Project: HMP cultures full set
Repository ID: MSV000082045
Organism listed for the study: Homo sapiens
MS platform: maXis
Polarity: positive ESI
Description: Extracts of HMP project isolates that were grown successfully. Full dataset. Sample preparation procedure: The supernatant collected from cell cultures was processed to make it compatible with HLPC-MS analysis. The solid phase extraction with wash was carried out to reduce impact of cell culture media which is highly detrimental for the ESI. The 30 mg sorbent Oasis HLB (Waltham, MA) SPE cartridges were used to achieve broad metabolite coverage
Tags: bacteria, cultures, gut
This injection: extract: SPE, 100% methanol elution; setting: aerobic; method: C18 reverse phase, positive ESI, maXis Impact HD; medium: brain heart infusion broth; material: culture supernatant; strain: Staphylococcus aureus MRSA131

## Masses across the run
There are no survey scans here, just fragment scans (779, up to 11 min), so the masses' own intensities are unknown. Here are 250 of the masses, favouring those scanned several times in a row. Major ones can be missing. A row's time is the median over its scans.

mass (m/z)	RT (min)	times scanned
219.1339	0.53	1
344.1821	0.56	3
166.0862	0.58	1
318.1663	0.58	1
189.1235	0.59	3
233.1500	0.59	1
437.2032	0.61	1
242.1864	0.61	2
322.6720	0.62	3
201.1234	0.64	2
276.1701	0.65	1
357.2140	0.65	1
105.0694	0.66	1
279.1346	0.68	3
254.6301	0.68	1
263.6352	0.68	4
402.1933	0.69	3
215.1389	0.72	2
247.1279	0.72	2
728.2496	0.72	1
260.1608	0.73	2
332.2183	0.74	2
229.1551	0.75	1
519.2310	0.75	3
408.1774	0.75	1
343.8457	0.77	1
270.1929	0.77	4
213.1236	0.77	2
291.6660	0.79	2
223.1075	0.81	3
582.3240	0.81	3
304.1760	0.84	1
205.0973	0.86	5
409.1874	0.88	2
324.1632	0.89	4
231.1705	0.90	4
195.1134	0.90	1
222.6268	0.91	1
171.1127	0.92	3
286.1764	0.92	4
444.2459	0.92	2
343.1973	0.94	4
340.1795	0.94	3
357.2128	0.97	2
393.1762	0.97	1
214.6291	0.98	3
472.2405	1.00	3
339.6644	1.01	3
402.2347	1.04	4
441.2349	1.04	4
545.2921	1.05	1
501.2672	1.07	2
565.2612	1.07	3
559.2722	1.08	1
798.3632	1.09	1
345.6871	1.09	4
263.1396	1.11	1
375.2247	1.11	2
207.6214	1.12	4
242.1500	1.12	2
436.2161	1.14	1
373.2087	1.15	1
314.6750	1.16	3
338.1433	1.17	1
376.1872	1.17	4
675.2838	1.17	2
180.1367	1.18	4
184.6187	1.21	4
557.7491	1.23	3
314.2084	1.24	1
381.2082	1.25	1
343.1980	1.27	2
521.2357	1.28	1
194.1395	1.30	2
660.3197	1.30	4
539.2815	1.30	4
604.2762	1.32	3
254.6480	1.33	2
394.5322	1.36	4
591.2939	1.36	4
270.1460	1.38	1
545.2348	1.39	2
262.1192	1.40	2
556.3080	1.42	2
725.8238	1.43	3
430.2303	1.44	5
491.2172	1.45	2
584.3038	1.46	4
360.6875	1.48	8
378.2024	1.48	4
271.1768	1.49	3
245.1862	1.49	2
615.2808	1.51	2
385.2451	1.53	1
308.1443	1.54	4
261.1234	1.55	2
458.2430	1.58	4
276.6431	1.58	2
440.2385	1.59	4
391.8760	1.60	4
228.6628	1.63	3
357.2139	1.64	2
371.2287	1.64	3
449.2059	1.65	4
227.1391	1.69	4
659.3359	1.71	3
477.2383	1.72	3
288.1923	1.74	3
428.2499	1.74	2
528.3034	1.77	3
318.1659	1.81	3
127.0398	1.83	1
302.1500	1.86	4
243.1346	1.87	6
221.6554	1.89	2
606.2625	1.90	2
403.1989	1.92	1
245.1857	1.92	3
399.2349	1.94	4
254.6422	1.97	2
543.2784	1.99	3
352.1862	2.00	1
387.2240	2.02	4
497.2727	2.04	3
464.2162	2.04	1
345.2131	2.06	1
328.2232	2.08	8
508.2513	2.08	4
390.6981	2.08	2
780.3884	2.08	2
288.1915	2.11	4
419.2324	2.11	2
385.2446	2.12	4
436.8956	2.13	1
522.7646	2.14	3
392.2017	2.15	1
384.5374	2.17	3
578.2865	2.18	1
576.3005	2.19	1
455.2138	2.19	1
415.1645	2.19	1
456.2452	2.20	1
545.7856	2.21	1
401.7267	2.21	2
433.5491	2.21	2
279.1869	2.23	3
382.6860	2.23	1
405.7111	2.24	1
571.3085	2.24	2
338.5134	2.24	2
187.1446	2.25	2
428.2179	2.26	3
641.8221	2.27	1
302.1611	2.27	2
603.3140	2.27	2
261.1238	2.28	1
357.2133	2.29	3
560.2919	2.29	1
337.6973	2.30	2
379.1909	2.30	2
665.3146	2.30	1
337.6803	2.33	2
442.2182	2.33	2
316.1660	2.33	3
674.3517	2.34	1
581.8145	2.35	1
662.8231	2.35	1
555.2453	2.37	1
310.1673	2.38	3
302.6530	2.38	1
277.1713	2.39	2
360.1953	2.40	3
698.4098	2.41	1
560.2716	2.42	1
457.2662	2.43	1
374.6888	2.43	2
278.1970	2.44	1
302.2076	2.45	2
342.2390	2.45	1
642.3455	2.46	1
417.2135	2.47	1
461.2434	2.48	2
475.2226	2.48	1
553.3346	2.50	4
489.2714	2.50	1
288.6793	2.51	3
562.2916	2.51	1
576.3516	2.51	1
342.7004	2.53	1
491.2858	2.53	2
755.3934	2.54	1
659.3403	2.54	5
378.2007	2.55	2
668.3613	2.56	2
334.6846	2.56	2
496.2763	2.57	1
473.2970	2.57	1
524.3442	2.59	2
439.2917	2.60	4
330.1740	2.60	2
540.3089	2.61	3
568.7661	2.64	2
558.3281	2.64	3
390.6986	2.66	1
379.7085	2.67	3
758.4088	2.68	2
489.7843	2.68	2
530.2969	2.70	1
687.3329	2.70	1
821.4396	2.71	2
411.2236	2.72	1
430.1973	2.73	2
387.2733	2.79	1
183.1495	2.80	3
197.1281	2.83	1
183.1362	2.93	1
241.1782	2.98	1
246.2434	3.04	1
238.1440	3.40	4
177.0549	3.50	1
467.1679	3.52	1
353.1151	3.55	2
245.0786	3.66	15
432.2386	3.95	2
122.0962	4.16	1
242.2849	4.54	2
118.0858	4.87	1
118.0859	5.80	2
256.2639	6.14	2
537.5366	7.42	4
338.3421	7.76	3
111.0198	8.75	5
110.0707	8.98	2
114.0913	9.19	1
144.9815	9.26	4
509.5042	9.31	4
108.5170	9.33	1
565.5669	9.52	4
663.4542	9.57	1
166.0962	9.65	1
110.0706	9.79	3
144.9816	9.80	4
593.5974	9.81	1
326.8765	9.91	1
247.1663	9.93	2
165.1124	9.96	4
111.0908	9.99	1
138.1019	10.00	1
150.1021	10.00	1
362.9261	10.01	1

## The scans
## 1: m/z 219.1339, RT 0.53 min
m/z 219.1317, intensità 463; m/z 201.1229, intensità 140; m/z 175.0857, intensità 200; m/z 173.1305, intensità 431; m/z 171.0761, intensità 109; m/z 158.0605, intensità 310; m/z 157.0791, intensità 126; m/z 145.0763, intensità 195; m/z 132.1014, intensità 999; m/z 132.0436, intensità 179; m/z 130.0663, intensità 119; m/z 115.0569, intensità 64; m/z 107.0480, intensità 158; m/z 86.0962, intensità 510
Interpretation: Tentatively Serylleucine, CC(C)CC(NC(=O)C(N)CO)C(=O)O or a related isomer (C9H18N2O4, [M+H]+). Likely class: Carboxylic acids and derivatives.
Fragment ions: 86.0962 = C5H12N+; 107.0480 = C7H7O+; 132.1014 = C6H14NO2+ (C3H5NO2 lost); 171.0761 = C7H11N2O3+; 201.1229 = C9H17N2O3+ (H2O lost); 219.1317 = C9H19N2O4+ precursor

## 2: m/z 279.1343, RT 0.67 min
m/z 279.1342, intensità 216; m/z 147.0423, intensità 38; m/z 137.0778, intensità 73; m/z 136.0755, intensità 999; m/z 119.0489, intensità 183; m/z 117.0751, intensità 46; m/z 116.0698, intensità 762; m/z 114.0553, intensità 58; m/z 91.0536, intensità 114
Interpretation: Level 2: tyrosyl-proline | C14H18N2O4 | [M+H]+ | NC(Cc1ccc(O)cc1)C(=O)N1CCCC1C(=O)O. Class: Organic acids and derivatives / Carboxylic acids and derivatives.
Fragment ions: 91.0536 = C7H7+ benzyl/tropylium; 114.0553 = C5H8NO2+; 116.0698 = C5H10NO2+; 119.0489 = C8H7O+; 136.0755 = C8H10NO+ tyrosine immonium; 279.1342 = C14H19N2O4+ precursor

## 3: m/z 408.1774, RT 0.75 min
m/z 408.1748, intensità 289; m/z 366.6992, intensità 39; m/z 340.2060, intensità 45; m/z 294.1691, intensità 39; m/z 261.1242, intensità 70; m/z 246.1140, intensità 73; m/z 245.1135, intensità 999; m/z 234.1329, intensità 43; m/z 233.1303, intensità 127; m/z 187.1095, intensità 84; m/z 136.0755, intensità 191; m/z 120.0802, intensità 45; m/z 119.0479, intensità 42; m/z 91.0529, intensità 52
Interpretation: [M+H]+ of C19H25N3O7; probably Tyr-Pro-Glu, NC(Cc1ccc(O)cc1)C(=O)N1CCCC1C(=O)NC(CCC(=O)O)C(=O)O or a near isomer. Likely class: Polypeptides.
Fragment ions: 91.0529 = C7H7+; 119.0479 = C8H7O+; 120.0802 = C8H10N+; 136.0755 = C8H10NO+; 233.1303 = C18H17+; 245.1135 = C10H17N2O5+; 261.1242 = C14H17N2O3+; 408.1748 = C19H26N3O7+ precursor

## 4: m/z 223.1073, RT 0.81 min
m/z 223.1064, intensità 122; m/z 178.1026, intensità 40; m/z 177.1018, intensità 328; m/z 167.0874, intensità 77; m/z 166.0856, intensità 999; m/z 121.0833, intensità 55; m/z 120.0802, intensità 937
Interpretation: Neutral formula C11H14N2O3 ([M+H]+); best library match Glycyl-L-phenylalanine, SMILES NCC(=O)NC(Cc1ccccc1)C(=O)O. (Organic acids and derivatives > Carboxylic acids and derivatives).
Fragment ions: 120.0802 = C8H10N+ phenylalanine immonium; 166.0856 = C9H12NO2+ (C2H3NO lost); 177.1018 = C10H13N2O+ (CH2O2 lost); 223.1064 = C11H15N2O3+ precursor

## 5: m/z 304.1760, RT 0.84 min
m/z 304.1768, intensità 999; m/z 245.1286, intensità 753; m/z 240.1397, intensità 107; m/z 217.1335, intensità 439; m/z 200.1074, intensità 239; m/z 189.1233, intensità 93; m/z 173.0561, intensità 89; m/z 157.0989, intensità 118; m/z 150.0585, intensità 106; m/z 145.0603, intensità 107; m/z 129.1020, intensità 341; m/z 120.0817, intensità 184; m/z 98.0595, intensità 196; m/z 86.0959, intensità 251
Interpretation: Tentatively N=C(N)NCCCC1NC(=O)C(Cc2ccccc2)NC1=O or a related isomer (C15H21N5O2, [M+H]+).
Fragment ions: 86.0959 = C5H12N+; 98.0595 = C5H8NO+; 200.1074 = C13H14NO+; 217.1335 = C13H17N2O+ (C2H5N3O lost); 245.1286 = C14H17N2O2+ (CH5N3 lost); 304.1768 = C15H22N5O2+ precursor

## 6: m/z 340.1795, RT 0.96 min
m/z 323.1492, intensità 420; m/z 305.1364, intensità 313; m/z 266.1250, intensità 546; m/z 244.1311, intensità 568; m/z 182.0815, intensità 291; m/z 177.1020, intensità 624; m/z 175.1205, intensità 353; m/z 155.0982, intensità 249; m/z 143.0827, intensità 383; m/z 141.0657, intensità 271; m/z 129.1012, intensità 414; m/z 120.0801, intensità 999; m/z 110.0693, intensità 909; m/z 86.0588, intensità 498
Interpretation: [M+H]+ of C18H21N5O2; probably Alogliptin, Cn1c(=O)cc(N2CCCC(N)C2)n(Cc2ccccc2C#N)c1=O or a near isomer. This scan alone may not settle the call.
Ranked candidates for C18H21N5O2 [M+H]+: Alogliptin, Cn1c(=O)cc(N2CCCC(N)C2)n(Cc2ccccc2C#N)c1=O 0.36; something else 0.64
Fragment ions: 120.0801 = C8H10N+; 141.0657 = C6H9N2O2+; 177.1020 = C10H13N2O+; 305.1364 = C18H17N4O+ (H2O + NH3 lost); 323.1492 = C18H19N4O2+ (NH3 lost)

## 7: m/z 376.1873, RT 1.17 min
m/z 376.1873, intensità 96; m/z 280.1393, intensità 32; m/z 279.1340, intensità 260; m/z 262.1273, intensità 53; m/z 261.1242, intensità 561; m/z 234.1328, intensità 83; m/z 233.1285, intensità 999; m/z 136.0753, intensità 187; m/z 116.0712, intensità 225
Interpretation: [M+H]+ of C19H25N3O5; probably Pro-Tyr-Pro, O=C(NC(Cc1ccc(O)cc1)C(=O)N1CCCC1C(=O)O)C1CCCN1 or a near isomer.
Fragment ions: 116.0712 = C5H10NO2+; 136.0753 = C8H10NO+; 233.1285 = C13H17N2O2+; 261.1242 = C14H17N2O3+; 279.1340 = C14H19N2O4+ (C5H7NO lost); 376.1873 = C19H26N3O5+ precursor

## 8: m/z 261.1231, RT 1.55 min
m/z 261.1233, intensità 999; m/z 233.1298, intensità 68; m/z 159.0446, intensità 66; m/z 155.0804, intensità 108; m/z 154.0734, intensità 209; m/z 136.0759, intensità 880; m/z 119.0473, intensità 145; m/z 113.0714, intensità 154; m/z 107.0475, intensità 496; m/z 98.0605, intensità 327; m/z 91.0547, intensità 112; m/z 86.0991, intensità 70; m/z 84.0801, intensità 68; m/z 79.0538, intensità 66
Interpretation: [M+H]+ of C14H16N2O3; probably cyclo(tyrosyl-prolyl), O=C1NC(Cc2ccc(O)cc2)C(=O)N2CCCC12 or a near isomer. Likely class: Carboxylic acids and derivatives.
Fragment ions: 79.0538 = C6H7+; 84.0801 = C5H10N+; 91.0547 = C7H7+; 98.0605 = C5H8NO+; 113.0714 = C5H9N2O+; 136.0759 = C8H10NO+; 154.0734 = C7H10N2O2+•; 155.0804 = C7H11N2O2+; 159.0446 = C10H7O2+; 261.1233 = C14H17N2O3+ precursor

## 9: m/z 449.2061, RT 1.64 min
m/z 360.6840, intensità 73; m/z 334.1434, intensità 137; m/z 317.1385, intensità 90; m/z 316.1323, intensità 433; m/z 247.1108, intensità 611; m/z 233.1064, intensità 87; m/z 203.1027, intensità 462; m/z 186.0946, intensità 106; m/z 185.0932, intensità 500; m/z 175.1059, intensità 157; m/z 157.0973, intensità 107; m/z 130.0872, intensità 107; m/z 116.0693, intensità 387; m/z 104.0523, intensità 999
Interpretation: [M+H]+ of C18H32N4O7S; probably CSCCC(NC(=O)C(NC(=O)C(N)C(C)O)C(C)O)C(=O)N1CCCC1C(=O)O or a near isomer. Likely class: Carboxylic acids and derivatives.
Fragment ions: 104.0523 = C4H10NS+; 157.0973 = C7H13N2O2+; 175.1059 = C7H15N2O3+; 185.0932 = C11H11N3+•; 203.1027 = C8H15N2O4+; 247.1108 = C10H19N2O3S+; 316.1323 = C13H22N3O4S+; 334.1434 = C13H24N3O5S+

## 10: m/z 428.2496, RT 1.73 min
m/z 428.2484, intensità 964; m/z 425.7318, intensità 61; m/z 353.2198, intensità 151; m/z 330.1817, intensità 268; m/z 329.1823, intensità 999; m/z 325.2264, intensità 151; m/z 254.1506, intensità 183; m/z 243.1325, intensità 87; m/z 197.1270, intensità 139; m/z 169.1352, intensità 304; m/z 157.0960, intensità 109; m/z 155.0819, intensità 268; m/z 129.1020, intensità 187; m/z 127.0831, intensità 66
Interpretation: [M+H]+ of C19H33N5O6; probably CC(C)C(N)C(=O)N1CCCC1C(=O)NCC(=O)NC(C(=O)NCC(=O)O)C(C)C or a near isomer. Likely class: Polypeptides.
Fragment ions: 155.0819 = C7H11N2O2+; 157.0960 = C7H13N2O2+; 197.1270 = C10H17N2O2+; 243.1325 = C11H19N2O4+; 329.1823 = C14H25N4O5+ (C5H9NO lost); 330.1817 = C18H24N3O3+; 353.2198 = C17H29N4O4+ (C2H5NO2 lost); 428.2484 = C19H34N5O6+ precursor

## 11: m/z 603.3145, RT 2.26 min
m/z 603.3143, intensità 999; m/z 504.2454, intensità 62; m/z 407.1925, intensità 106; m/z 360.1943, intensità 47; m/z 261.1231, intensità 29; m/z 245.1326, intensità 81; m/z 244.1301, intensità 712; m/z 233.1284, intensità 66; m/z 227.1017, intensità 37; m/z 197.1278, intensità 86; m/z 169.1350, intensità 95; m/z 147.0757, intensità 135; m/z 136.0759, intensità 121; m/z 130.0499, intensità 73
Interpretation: [M+H]+ of C29H42N6O8; probably CC(C)C(N)C(=O)N1CCCC1C(=O)NC(Cc1ccc(O)cc1)C(=O)N1CCCC1C(=O)NC(CCC(N)=O)C(=O)O or a near isomer. Likely class: Polypeptides.
Fragment ions: 130.0499 = C5H8NO3+; 136.0759 = C8H10NO+; 147.0757 = C5H11N2O3+; 197.1278 = C10H17N2O2+; 233.1284 = C13H17N2O2+; 261.1231 = C14H17N2O3+; 360.1943 = C24H26NO2+; 504.2454 = C24H34N5O7+ (C5H9NO lost); 603.3143 = C29H43N6O8+ precursor

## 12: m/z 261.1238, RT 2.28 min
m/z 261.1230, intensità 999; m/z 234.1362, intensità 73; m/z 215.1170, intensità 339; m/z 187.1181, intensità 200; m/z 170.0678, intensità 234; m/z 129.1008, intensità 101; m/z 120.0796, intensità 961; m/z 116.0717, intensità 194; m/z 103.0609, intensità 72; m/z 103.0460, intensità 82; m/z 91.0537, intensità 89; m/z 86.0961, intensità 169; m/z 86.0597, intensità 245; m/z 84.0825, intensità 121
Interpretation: Tentatively cyclo(Phe-4-Hyp), O=C1C(Cc2ccccc2)N=C(O)C2CC(O)CN12 (C14H16N2O3, [M+H]+). Likely class: Carboxylic acids and derivatives.
Ranked candidates for C14H16N2O3 [M+H]+: cyclo(Phe-4-Hyp), O=C1C(Cc2ccccc2)N=C(O)C2CC(O)CN12 0.53; cyclo(-L-Phe-D-6-Hyp), O=C1C(Cc2ccccc2)N=C(O)C2(O)CCCN12 0.10; O=C1NC(Cc2ccccc2)C(=O)N2CCC(O)C12 0.06; 3S-hydroxylcyclo(S-Pro-S-Phe), O=C1NC(Cc2ccccc2)C(=O)N2C(O)CCC12 0.04; something else 0.27
Fragment ions: 86.0597 = C4H8NO+; 86.0961 = C5H12N+; 91.0537 = C7H7+; 120.0796 = C8H10N+; 170.0678 = C7H10N2O3+•; 215.1170 = C13H15N2O+ (CH2O2 lost); 261.1230 = C14H17N2O3+ precursor

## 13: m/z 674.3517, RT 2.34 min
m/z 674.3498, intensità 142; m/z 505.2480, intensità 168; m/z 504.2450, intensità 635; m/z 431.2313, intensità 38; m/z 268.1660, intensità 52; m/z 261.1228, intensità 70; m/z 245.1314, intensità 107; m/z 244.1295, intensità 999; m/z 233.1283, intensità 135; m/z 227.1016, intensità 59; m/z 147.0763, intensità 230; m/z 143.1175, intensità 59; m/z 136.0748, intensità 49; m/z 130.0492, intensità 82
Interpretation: Tentatively CC(N)C(=O)NC(C(=O)N1CCCC1C(=O)NC(Cc1ccc(O)cc1)C(=O)N1CCCC1C(=O)NC(CCC(N)=O)C(=O)O)C(C)C or a related isomer (C32H47N7O9, [M+H]+).
Fragment ions: 130.0492 = C5H8NO3+; 136.0748 = C8H10NO+; 143.1175 = C7H15N2O+; 147.0763 = C5H11N2O3+; 233.1283 = C13H17N2O2+; 261.1228 = C14H17N2O3+; 674.3498 = C32H48N7O9+ precursor

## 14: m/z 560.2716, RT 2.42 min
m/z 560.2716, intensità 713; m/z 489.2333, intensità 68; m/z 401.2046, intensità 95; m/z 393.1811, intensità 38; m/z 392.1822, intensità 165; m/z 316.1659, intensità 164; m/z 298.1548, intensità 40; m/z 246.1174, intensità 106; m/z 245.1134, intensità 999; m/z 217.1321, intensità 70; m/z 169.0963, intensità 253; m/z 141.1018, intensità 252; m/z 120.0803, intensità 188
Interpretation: [M+H]+ of C27H37N5O8; probably CC(N)C(=O)N1CCCC1C(=O)NC(Cc1ccccc1)C(=O)N1CCCC1C(=O)NC(CCC(=O)O)C(=O)O or a near isomer. Likely class: Polypeptides.
Fragment ions: 120.0803 = C8H10N+; 141.1018 = C7H13N2O+; 169.0963 = C8H13N2O2+; 217.1321 = C13H17N2O+; 245.1134 = C10H17N2O5+; 316.1659 = C17H22N3O3+; 489.2333 = C24H33N4O7+ (C3H5NO lost); 560.2716 = C27H38N5O8+ precursor

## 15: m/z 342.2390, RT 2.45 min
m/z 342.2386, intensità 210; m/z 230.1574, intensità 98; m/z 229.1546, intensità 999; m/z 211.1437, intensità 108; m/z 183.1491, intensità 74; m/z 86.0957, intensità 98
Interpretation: [M+H]+ of diprotin A (C17H31N3O4); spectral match. CCC(C)C(N)C(=O)N1CCCC1C(=O)NC(C(=O)O)C(C)CC Isomers are not excluded. Belongs to Organic acids and derivatives > Carboxylic acids and derivatives.
Fragment ions: 86.0957 = C5H12N+; 183.1491 = C10H19N2O+; 211.1437 = C11H19N2O2+; 229.1546 = C11H21N2O3+; 342.2386 = C17H32N3O4+ precursor

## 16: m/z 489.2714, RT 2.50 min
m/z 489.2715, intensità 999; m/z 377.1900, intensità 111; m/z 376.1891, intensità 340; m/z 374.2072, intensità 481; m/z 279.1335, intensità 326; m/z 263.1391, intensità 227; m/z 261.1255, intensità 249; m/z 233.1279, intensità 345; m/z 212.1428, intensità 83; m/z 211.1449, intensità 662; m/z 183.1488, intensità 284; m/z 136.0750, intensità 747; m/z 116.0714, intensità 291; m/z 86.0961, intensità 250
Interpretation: Tentatively CC(C)CC(N)C(=O)N1CCCC1C(=O)NC(Cc1ccc(O)cc1)C(=O)N1CCCC1C(=O)O or a related isomer (C25H36N4O6, [M+H]+). Likely class: Polypeptides.
Ranked candidates for C25H36N4O6 [M+H]+: CC(C)CC(N)C(=O)N1CCCC1C(=O)NC(Cc1ccc(O)cc1)C(=O)N1CCCC1C(=O)O 0.34; CCC(C)C(N)C(=O)N1CCCC1C(=O)NC(Cc1ccc(O)cc1)C(=O)N1CCCC1C(=O)O (in silico) 0.06; something else 0.60
Fragment ions: 86.0961 = C5H12N+; 116.0714 = C5H10NO2+; 136.0750 = C8H10NO+; 183.1488 = C10H19N2O+; 211.1449 = C11H19N2O2+; 212.1428 = C15H18N+; 233.1279 = C13H17N2O2+; 261.1255 = C19H17O+; 263.1391 = C14H19N2O3+; 279.1335 = C14H19N2O4+; 374.2072 = C20H28N3O4+; 376.1891 = C24H26NO3+; 489.2715 = C25H37N4O6+ precursor

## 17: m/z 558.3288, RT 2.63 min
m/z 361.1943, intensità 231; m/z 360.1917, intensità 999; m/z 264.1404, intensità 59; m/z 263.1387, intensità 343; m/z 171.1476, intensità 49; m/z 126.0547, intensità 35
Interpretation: [M+H]+ of C29H43N5O6; probably CC(C)C(N)C(=O)NC(C(=O)N1CCCC1C(=O)N1CCCC1C(=O)NC(Cc1ccccc1)C(=O)O)C(C)C or a near isomer. Likely class: Polypeptides.
Fragment ions: 263.1387 = C14H19N2O3+; 360.1917 = C19H26N3O4+

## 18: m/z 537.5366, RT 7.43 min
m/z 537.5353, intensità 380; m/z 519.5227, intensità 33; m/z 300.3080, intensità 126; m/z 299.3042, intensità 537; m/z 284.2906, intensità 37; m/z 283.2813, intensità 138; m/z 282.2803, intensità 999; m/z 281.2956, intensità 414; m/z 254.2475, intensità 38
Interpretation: Tentatively N-[2-(hexadecanoylamino)ethyl]hexadecanamide, CCCCCCCCCCCCCCCC(=O)NCCNC(=O)CCCCCCCCCCCCCCC or a related isomer (C34H68N2O2, [M+H]+). Likely class: Fatty Acyls.
Fragment ions: 281.2956 = C18H37N2+; 282.2803 = C18H36NO+; 299.3042 = C18H39N2O+; 537.5353 = C34H69N2O2+ precursor

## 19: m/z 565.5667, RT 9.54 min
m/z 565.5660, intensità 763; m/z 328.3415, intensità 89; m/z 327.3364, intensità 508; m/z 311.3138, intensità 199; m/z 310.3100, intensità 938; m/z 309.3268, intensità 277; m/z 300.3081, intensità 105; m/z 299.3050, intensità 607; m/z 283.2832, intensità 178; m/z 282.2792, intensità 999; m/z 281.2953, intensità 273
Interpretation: [M+H]+ of C36H72N2O2; probably N-[2-(hexadecanoylamino)ethyl]octadecanamide, CCCCCCCCCCCCCCCCCC(=O)NCCNC(=O)CCCCCCCCCCCCCCC or a near isomer. Likely class: Fatty Acyls.
Fragment ions: 281.2953 = C18H37N2+; 282.2792 = C18H36NO+; 299.3050 = C18H39N2O+; 309.3268 = C20H41N2+; 310.3100 = C20H40NO+; 327.3364 = C20H43N2O+; 565.5660 = C36H73N2O2+ precursor

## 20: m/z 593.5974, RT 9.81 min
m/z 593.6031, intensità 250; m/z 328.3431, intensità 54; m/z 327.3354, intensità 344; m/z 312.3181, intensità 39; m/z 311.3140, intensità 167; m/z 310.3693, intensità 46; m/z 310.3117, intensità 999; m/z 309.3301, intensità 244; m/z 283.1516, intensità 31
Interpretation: Tentatively CCCCCCCCCCCCCCCCCC(=O)NCCNC(=O)CCCCCCCCCCCCCCCCC or a related isomer (C38H76N2O2, [M+H]+). Likely class: Fatty Acyls. This scan alone may not settle the call.
Fragment ions: 310.3117 = C20H40NO+; 327.3354 = C20H43N2O+; 593.6031 = C38H77N2O2+ precursor

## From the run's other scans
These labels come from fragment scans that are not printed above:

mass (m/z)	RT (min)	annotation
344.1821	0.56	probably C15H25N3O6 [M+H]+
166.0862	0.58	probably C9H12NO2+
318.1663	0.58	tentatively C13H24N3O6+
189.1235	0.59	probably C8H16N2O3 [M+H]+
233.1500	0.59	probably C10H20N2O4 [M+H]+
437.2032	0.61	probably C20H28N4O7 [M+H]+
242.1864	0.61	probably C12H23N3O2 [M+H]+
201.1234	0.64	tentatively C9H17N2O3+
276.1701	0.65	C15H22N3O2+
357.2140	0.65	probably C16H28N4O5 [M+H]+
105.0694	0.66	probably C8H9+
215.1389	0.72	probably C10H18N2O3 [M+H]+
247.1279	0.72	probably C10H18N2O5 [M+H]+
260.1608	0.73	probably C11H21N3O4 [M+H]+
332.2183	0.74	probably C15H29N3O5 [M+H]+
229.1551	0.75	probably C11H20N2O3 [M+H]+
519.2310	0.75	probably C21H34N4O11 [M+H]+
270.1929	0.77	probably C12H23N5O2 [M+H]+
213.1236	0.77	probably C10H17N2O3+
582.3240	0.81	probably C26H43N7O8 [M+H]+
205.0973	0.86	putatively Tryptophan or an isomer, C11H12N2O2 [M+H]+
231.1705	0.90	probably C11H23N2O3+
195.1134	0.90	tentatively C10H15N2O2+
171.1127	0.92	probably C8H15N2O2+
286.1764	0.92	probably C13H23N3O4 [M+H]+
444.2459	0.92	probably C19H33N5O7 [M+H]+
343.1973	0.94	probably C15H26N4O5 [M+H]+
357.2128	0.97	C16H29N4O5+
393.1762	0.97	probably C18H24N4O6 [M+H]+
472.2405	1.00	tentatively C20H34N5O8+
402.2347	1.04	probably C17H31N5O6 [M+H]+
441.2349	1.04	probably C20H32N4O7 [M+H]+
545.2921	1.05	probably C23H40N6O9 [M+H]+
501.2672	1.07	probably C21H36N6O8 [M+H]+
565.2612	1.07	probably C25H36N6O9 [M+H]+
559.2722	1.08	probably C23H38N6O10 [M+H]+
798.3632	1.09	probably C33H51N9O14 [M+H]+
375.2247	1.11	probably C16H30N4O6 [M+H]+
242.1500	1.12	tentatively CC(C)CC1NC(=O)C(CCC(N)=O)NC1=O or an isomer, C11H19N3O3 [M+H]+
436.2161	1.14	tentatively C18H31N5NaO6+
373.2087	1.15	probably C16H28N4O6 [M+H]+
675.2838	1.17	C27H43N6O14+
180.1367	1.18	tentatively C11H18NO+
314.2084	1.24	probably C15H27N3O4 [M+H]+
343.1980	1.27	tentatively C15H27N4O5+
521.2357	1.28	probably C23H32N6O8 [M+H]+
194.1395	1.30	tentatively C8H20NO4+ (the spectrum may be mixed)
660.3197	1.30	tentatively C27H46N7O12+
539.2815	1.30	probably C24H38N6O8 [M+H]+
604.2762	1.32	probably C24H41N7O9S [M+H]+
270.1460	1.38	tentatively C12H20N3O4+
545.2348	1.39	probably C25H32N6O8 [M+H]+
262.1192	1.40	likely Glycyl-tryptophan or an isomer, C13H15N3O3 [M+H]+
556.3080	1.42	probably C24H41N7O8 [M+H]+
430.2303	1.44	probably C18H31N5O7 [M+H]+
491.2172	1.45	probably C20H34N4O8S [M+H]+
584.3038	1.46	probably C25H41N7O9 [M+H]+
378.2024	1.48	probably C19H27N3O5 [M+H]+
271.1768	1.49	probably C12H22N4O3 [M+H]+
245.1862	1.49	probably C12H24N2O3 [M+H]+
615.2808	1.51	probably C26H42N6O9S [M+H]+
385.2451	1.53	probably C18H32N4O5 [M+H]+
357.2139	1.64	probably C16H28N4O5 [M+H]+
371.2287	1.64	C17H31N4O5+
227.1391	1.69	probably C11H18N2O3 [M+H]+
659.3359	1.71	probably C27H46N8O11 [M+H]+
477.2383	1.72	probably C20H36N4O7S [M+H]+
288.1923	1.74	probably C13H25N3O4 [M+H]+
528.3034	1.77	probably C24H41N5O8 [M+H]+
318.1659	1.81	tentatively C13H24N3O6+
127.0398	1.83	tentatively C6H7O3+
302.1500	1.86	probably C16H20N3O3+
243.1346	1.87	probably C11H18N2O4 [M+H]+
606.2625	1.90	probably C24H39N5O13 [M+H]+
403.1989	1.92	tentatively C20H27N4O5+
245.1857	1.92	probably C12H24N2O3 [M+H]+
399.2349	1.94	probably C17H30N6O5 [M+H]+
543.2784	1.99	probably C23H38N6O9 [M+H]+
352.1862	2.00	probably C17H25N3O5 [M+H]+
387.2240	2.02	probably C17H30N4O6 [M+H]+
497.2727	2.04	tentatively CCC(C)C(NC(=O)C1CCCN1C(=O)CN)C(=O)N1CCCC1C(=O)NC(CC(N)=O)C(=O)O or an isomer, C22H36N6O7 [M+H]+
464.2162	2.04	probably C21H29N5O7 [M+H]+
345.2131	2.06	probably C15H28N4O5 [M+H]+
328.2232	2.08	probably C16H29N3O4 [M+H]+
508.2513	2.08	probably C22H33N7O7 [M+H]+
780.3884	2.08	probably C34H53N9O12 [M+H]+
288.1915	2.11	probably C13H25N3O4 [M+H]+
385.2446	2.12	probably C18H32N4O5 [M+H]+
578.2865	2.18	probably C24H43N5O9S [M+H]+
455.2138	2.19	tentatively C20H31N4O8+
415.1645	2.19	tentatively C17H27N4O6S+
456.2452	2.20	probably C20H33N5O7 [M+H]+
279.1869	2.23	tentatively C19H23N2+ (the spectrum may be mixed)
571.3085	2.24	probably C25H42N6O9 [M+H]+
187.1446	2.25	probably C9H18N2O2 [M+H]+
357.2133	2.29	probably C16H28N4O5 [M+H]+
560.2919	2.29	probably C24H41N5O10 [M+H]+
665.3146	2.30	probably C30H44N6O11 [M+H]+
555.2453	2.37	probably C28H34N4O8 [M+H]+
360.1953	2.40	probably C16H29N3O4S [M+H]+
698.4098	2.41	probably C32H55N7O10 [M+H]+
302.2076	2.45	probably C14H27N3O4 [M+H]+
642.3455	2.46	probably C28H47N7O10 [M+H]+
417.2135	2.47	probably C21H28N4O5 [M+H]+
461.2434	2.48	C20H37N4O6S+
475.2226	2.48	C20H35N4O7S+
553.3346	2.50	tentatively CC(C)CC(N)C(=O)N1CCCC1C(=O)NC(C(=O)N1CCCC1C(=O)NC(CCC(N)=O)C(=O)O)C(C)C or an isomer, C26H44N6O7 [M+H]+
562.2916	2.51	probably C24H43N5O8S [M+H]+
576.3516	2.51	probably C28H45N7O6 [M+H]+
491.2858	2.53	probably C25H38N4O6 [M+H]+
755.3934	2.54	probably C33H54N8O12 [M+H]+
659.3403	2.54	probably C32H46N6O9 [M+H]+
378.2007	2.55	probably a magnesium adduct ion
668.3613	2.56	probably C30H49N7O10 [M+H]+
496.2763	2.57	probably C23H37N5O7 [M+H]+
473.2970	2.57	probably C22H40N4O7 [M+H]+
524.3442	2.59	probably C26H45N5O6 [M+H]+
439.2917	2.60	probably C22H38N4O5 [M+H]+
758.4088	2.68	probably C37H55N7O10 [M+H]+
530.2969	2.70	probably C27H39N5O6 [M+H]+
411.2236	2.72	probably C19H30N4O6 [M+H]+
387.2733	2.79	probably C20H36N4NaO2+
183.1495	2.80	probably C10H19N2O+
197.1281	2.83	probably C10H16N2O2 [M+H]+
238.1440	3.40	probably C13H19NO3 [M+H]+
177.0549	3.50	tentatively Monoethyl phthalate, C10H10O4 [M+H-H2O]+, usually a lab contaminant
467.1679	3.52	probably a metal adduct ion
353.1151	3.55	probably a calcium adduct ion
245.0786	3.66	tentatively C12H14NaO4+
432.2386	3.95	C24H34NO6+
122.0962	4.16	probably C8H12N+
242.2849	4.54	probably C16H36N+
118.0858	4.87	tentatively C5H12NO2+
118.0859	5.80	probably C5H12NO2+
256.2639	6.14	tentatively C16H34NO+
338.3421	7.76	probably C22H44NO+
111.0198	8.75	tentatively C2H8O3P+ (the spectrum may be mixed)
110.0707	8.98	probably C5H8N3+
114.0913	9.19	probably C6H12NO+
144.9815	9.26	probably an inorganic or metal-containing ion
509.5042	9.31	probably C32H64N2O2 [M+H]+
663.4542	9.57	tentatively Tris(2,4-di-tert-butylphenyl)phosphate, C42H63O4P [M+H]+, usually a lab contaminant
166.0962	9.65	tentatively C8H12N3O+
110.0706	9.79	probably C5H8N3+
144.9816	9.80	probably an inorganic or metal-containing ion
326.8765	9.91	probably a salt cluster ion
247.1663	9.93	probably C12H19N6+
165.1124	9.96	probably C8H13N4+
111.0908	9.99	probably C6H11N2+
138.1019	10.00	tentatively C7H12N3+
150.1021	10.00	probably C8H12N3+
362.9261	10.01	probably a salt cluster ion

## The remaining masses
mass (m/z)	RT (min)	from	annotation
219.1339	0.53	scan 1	tentatively Serylleucine or an isomer, C9H18N2O4 [M+H]+
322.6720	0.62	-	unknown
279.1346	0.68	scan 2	putatively tyrosyl-proline, C14H18N2O4 [M+H]+
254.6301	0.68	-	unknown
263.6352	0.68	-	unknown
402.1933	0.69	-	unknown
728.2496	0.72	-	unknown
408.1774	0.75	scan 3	likely Tyr-Pro-Glu or an isomer, C19H25N3O7 [M+H]+
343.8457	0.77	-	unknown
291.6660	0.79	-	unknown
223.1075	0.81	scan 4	putatively Glycyl-L-phenylalanine, C11H14N2O3 [M+H]+
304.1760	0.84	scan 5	tentatively N=C(N)NCCCC1NC(=O)C(Cc2ccccc2)NC1=O or an isomer, C15H21N5O2 [M+H]+
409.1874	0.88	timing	probably [2M+H]+ of the molecule that gives 205.0973 (putatively Tryptophan or an isomer)
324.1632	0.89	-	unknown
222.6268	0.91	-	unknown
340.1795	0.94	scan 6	likely Alogliptin or an isomer, C18H21N5O2 [M+H]+
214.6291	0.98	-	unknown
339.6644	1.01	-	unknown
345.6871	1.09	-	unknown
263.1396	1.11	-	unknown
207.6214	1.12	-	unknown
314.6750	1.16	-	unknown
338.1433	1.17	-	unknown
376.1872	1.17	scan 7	likely Pro-Tyr-Pro or an isomer, C19H25N3O5 [M+H]+
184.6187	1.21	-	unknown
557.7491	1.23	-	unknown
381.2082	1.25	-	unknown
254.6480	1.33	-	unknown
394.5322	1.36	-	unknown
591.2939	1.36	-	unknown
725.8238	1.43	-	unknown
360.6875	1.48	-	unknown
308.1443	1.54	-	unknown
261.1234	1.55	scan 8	likely cyclo(tyrosyl-prolyl) or an isomer, C14H16N2O3 [M+H]+
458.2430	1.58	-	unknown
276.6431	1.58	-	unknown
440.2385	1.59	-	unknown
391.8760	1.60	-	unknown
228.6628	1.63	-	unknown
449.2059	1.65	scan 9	likely CSCCC(NC(=O)C(NC(=O)C(N)C(C)O)C(C)O)C(=O)N1CCCC1C(=O)O or an isomer, C18H32N4O7S [M+H]+
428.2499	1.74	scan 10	likely CC(C)C(N)C(=O)N1CCCC1C(=O)NCC(=O)NC(C(=O)NCC(=O)O)C(C)C or an isomer, C19H33N5O6 [M+H]+
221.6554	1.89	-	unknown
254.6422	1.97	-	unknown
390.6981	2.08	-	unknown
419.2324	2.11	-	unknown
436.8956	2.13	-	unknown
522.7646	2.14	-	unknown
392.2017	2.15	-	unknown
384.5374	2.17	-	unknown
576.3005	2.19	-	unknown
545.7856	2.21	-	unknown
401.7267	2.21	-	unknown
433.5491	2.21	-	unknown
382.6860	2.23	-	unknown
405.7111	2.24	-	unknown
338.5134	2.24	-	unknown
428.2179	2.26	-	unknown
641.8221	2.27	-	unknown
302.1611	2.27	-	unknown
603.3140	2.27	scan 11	likely CC(C)C(N)C(=O)N1CCCC1C(=O)NC(Cc1ccc(O)cc1)C(=O)N1CCCC1C(=O)NC(CCC(N)=O)C(=O)O or an isomer, C29H42N6O8 [M+H]+
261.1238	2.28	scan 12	tentatively cyclo(Phe-4-Hyp), C14H16N2O3 [M+H]+
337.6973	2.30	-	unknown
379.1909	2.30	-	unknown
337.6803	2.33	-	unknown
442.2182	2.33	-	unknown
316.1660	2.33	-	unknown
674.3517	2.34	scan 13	tentatively CC(N)C(=O)NC(C(=O)N1CCCC1C(=O)NC(Cc1ccc(O)cc1)C(=O)N1CCCC1C(=O)NC(CCC(N)=O)C(=O)O)C(C)C or an isomer, C32H47N7O9 [M+H]+
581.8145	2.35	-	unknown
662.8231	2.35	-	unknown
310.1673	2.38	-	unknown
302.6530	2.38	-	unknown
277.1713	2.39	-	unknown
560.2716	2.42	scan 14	likely CC(N)C(=O)N1CCCC1C(=O)NC(Cc1ccccc1)C(=O)N1CCCC1C(=O)NC(CCC(=O)O)C(=O)O or an isomer, C27H37N5O8 [M+H]+
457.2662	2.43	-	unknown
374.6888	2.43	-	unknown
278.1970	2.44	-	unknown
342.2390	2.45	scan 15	putatively diprotin A or an isomer, C17H31N3O4 [M+H]+
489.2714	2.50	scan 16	tentatively CC(C)CC(N)C(=O)N1CCCC1C(=O)NC(Cc1ccc(O)cc1)C(=O)N1CCCC1C(=O)O or an isomer, C25H36N4O6 [M+H]+
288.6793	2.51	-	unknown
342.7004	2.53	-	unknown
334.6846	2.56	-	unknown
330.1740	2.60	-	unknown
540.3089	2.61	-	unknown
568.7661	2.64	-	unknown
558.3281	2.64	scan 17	likely CC(C)C(N)C(=O)NC(C(=O)N1CCCC1C(=O)N1CCCC1C(=O)NC(Cc1ccccc1)C(=O)O)C(C)C or an isomer, C29H43N5O6 [M+H]+
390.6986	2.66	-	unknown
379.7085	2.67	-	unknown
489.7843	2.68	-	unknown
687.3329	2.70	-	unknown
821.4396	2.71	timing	probably [2M+H]+ of the molecule that gives 411.2236 (C19H30N4O6)
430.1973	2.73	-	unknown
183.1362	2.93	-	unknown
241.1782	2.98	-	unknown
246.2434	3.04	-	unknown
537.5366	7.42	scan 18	tentatively N-[2-(hexadecanoylamino)ethyl]hexadecanamide or an isomer, C34H68N2O2 [M+H]+, usually a lab contaminant
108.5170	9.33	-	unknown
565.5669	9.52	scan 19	likely N-[2-(hexadecanoylamino)ethyl]octadecanamide or an isomer, C36H72N2O2 [M+H]+, usually a lab contaminant
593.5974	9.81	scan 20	tentatively CCCCCCCCCCCCCCCCCC(=O)NCCNC(=O)CCCCCCCCCCCCCCCCC or an isomer, C38H76N2O2 [M+H]+, usually a lab contaminant

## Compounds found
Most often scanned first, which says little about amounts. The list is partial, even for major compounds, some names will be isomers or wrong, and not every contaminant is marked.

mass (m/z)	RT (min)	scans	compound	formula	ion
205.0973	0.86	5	putatively Tryptophan or an isomer	C11H12N2O2	[M+H]+
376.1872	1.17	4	likely Pro-Tyr-Pro or an isomer	C19H25N3O5	[M+H]+
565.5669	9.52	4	likely N-[2-(hexadecanoylamino)ethyl]octadecanamide or an isomer, usually a lab contaminant	C36H72N2O2	[M+H]+
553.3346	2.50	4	tentatively CC(C)CC(N)C(=O)N1CCCC1C(=O)NC(C(=O)N1CCCC1C(=O)NC(CCC(N)=O)C(=O)O)C(C)C or an isomer	C26H44N6O7	[M+H]+
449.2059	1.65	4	likely CSCCC(NC(=O)C(NC(=O)C(N)C(C)O)C(C)O)C(=O)N1CCCC1C(=O)O or an isomer	C18H32N4O7S	[M+H]+
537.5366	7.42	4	tentatively N-[2-(hexadecanoylamino)ethyl]hexadecanamide or an isomer, usually a lab contaminant	C34H68N2O2	[M+H]+
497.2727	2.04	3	tentatively CCC(C)C(NC(=O)C1CCCN1C(=O)CN)C(=O)N1CCCC1C(=O)NC(CC(N)=O)C(=O)O or an isomer	C22H36N6O7	[M+H]+
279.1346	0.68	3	putatively tyrosyl-proline	C14H18N2O4	[M+H]+
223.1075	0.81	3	putatively Glycyl-L-phenylalanine	C11H14N2O3	[M+H]+
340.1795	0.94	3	likely Alogliptin or an isomer	C18H21N5O2	[M+H]+
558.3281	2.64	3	likely CC(C)C(N)C(=O)NC(C(=O)N1CCCC1C(=O)N1CCCC1C(=O)NC(Cc1ccccc1)C(=O)O)C(C)C or an isomer	C29H43N5O6	[M+H]+
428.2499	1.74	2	likely CC(C)C(N)C(=O)N1CCCC1C(=O)NCC(=O)NC(C(=O)NCC(=O)O)C(C)C or an isomer	C19H33N5O6	[M+H]+
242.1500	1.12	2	tentatively CC(C)CC1NC(=O)C(CCC(N)=O)NC1=O or an isomer	C11H19N3O3	[M+H]+
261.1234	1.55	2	likely cyclo(tyrosyl-prolyl) or an isomer	C14H16N2O3	[M+H]+
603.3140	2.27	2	likely CC(C)C(N)C(=O)N1CCCC1C(=O)NC(Cc1ccc(O)cc1)C(=O)N1CCCC1C(=O)NC(CCC(N)=O)C(=O)O or an isomer	C29H42N6O8	[M+H]+
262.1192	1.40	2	likely Glycyl-tryptophan or an isomer	C13H15N3O3	[M+H]+
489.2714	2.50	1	tentatively CC(C)CC(N)C(=O)N1CCCC1C(=O)NC(Cc1ccc(O)cc1)C(=O)N1CCCC1C(=O)O or an isomer	C25H36N4O6	[M+H]+
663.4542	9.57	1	tentatively Tris(2,4-di-tert-butylphenyl)phosphate, usually a lab contaminant	C42H63O4P	[M+H]+
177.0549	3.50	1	tentatively Monoethyl phthalate, usually a lab contaminant	C10H10O4	[M+H-H2O]+
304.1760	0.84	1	tentatively N=C(N)NCCCC1NC(=O)C(Cc2ccccc2)NC1=O or an isomer	C15H21N5O2	[M+H]+
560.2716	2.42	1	likely CC(N)C(=O)N1CCCC1C(=O)NC(Cc1ccccc1)C(=O)N1CCCC1C(=O)NC(CCC(=O)O)C(=O)O or an isomer	C27H37N5O8	[M+H]+
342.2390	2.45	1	putatively diprotin A or an isomer	C17H31N3O4	[M+H]+
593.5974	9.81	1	tentatively CCCCCCCCCCCCCCCCCC(=O)NCCNC(=O)CCCCCCCCCCCCCCCCC or an isomer, usually a lab contaminant	C38H76N2O2	[M+H]+
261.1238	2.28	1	tentatively cyclo(Phe-4-Hyp)	C14H16N2O3	[M+H]+
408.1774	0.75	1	likely Tyr-Pro-Glu or an isomer	C19H25N3O7	[M+H]+
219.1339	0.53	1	tentatively Serylleucine or an isomer	C9H18N2O4	[M+H]+
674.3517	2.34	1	tentatively CC(N)C(=O)NC(C(=O)N1CCCC1C(=O)NC(Cc1ccc(O)cc1)C(=O)N1CCCC1C(=O)NC(CCC(N)=O)C(=O)O)C(C)C or an isomer	C32H47N7O9	[M+H]+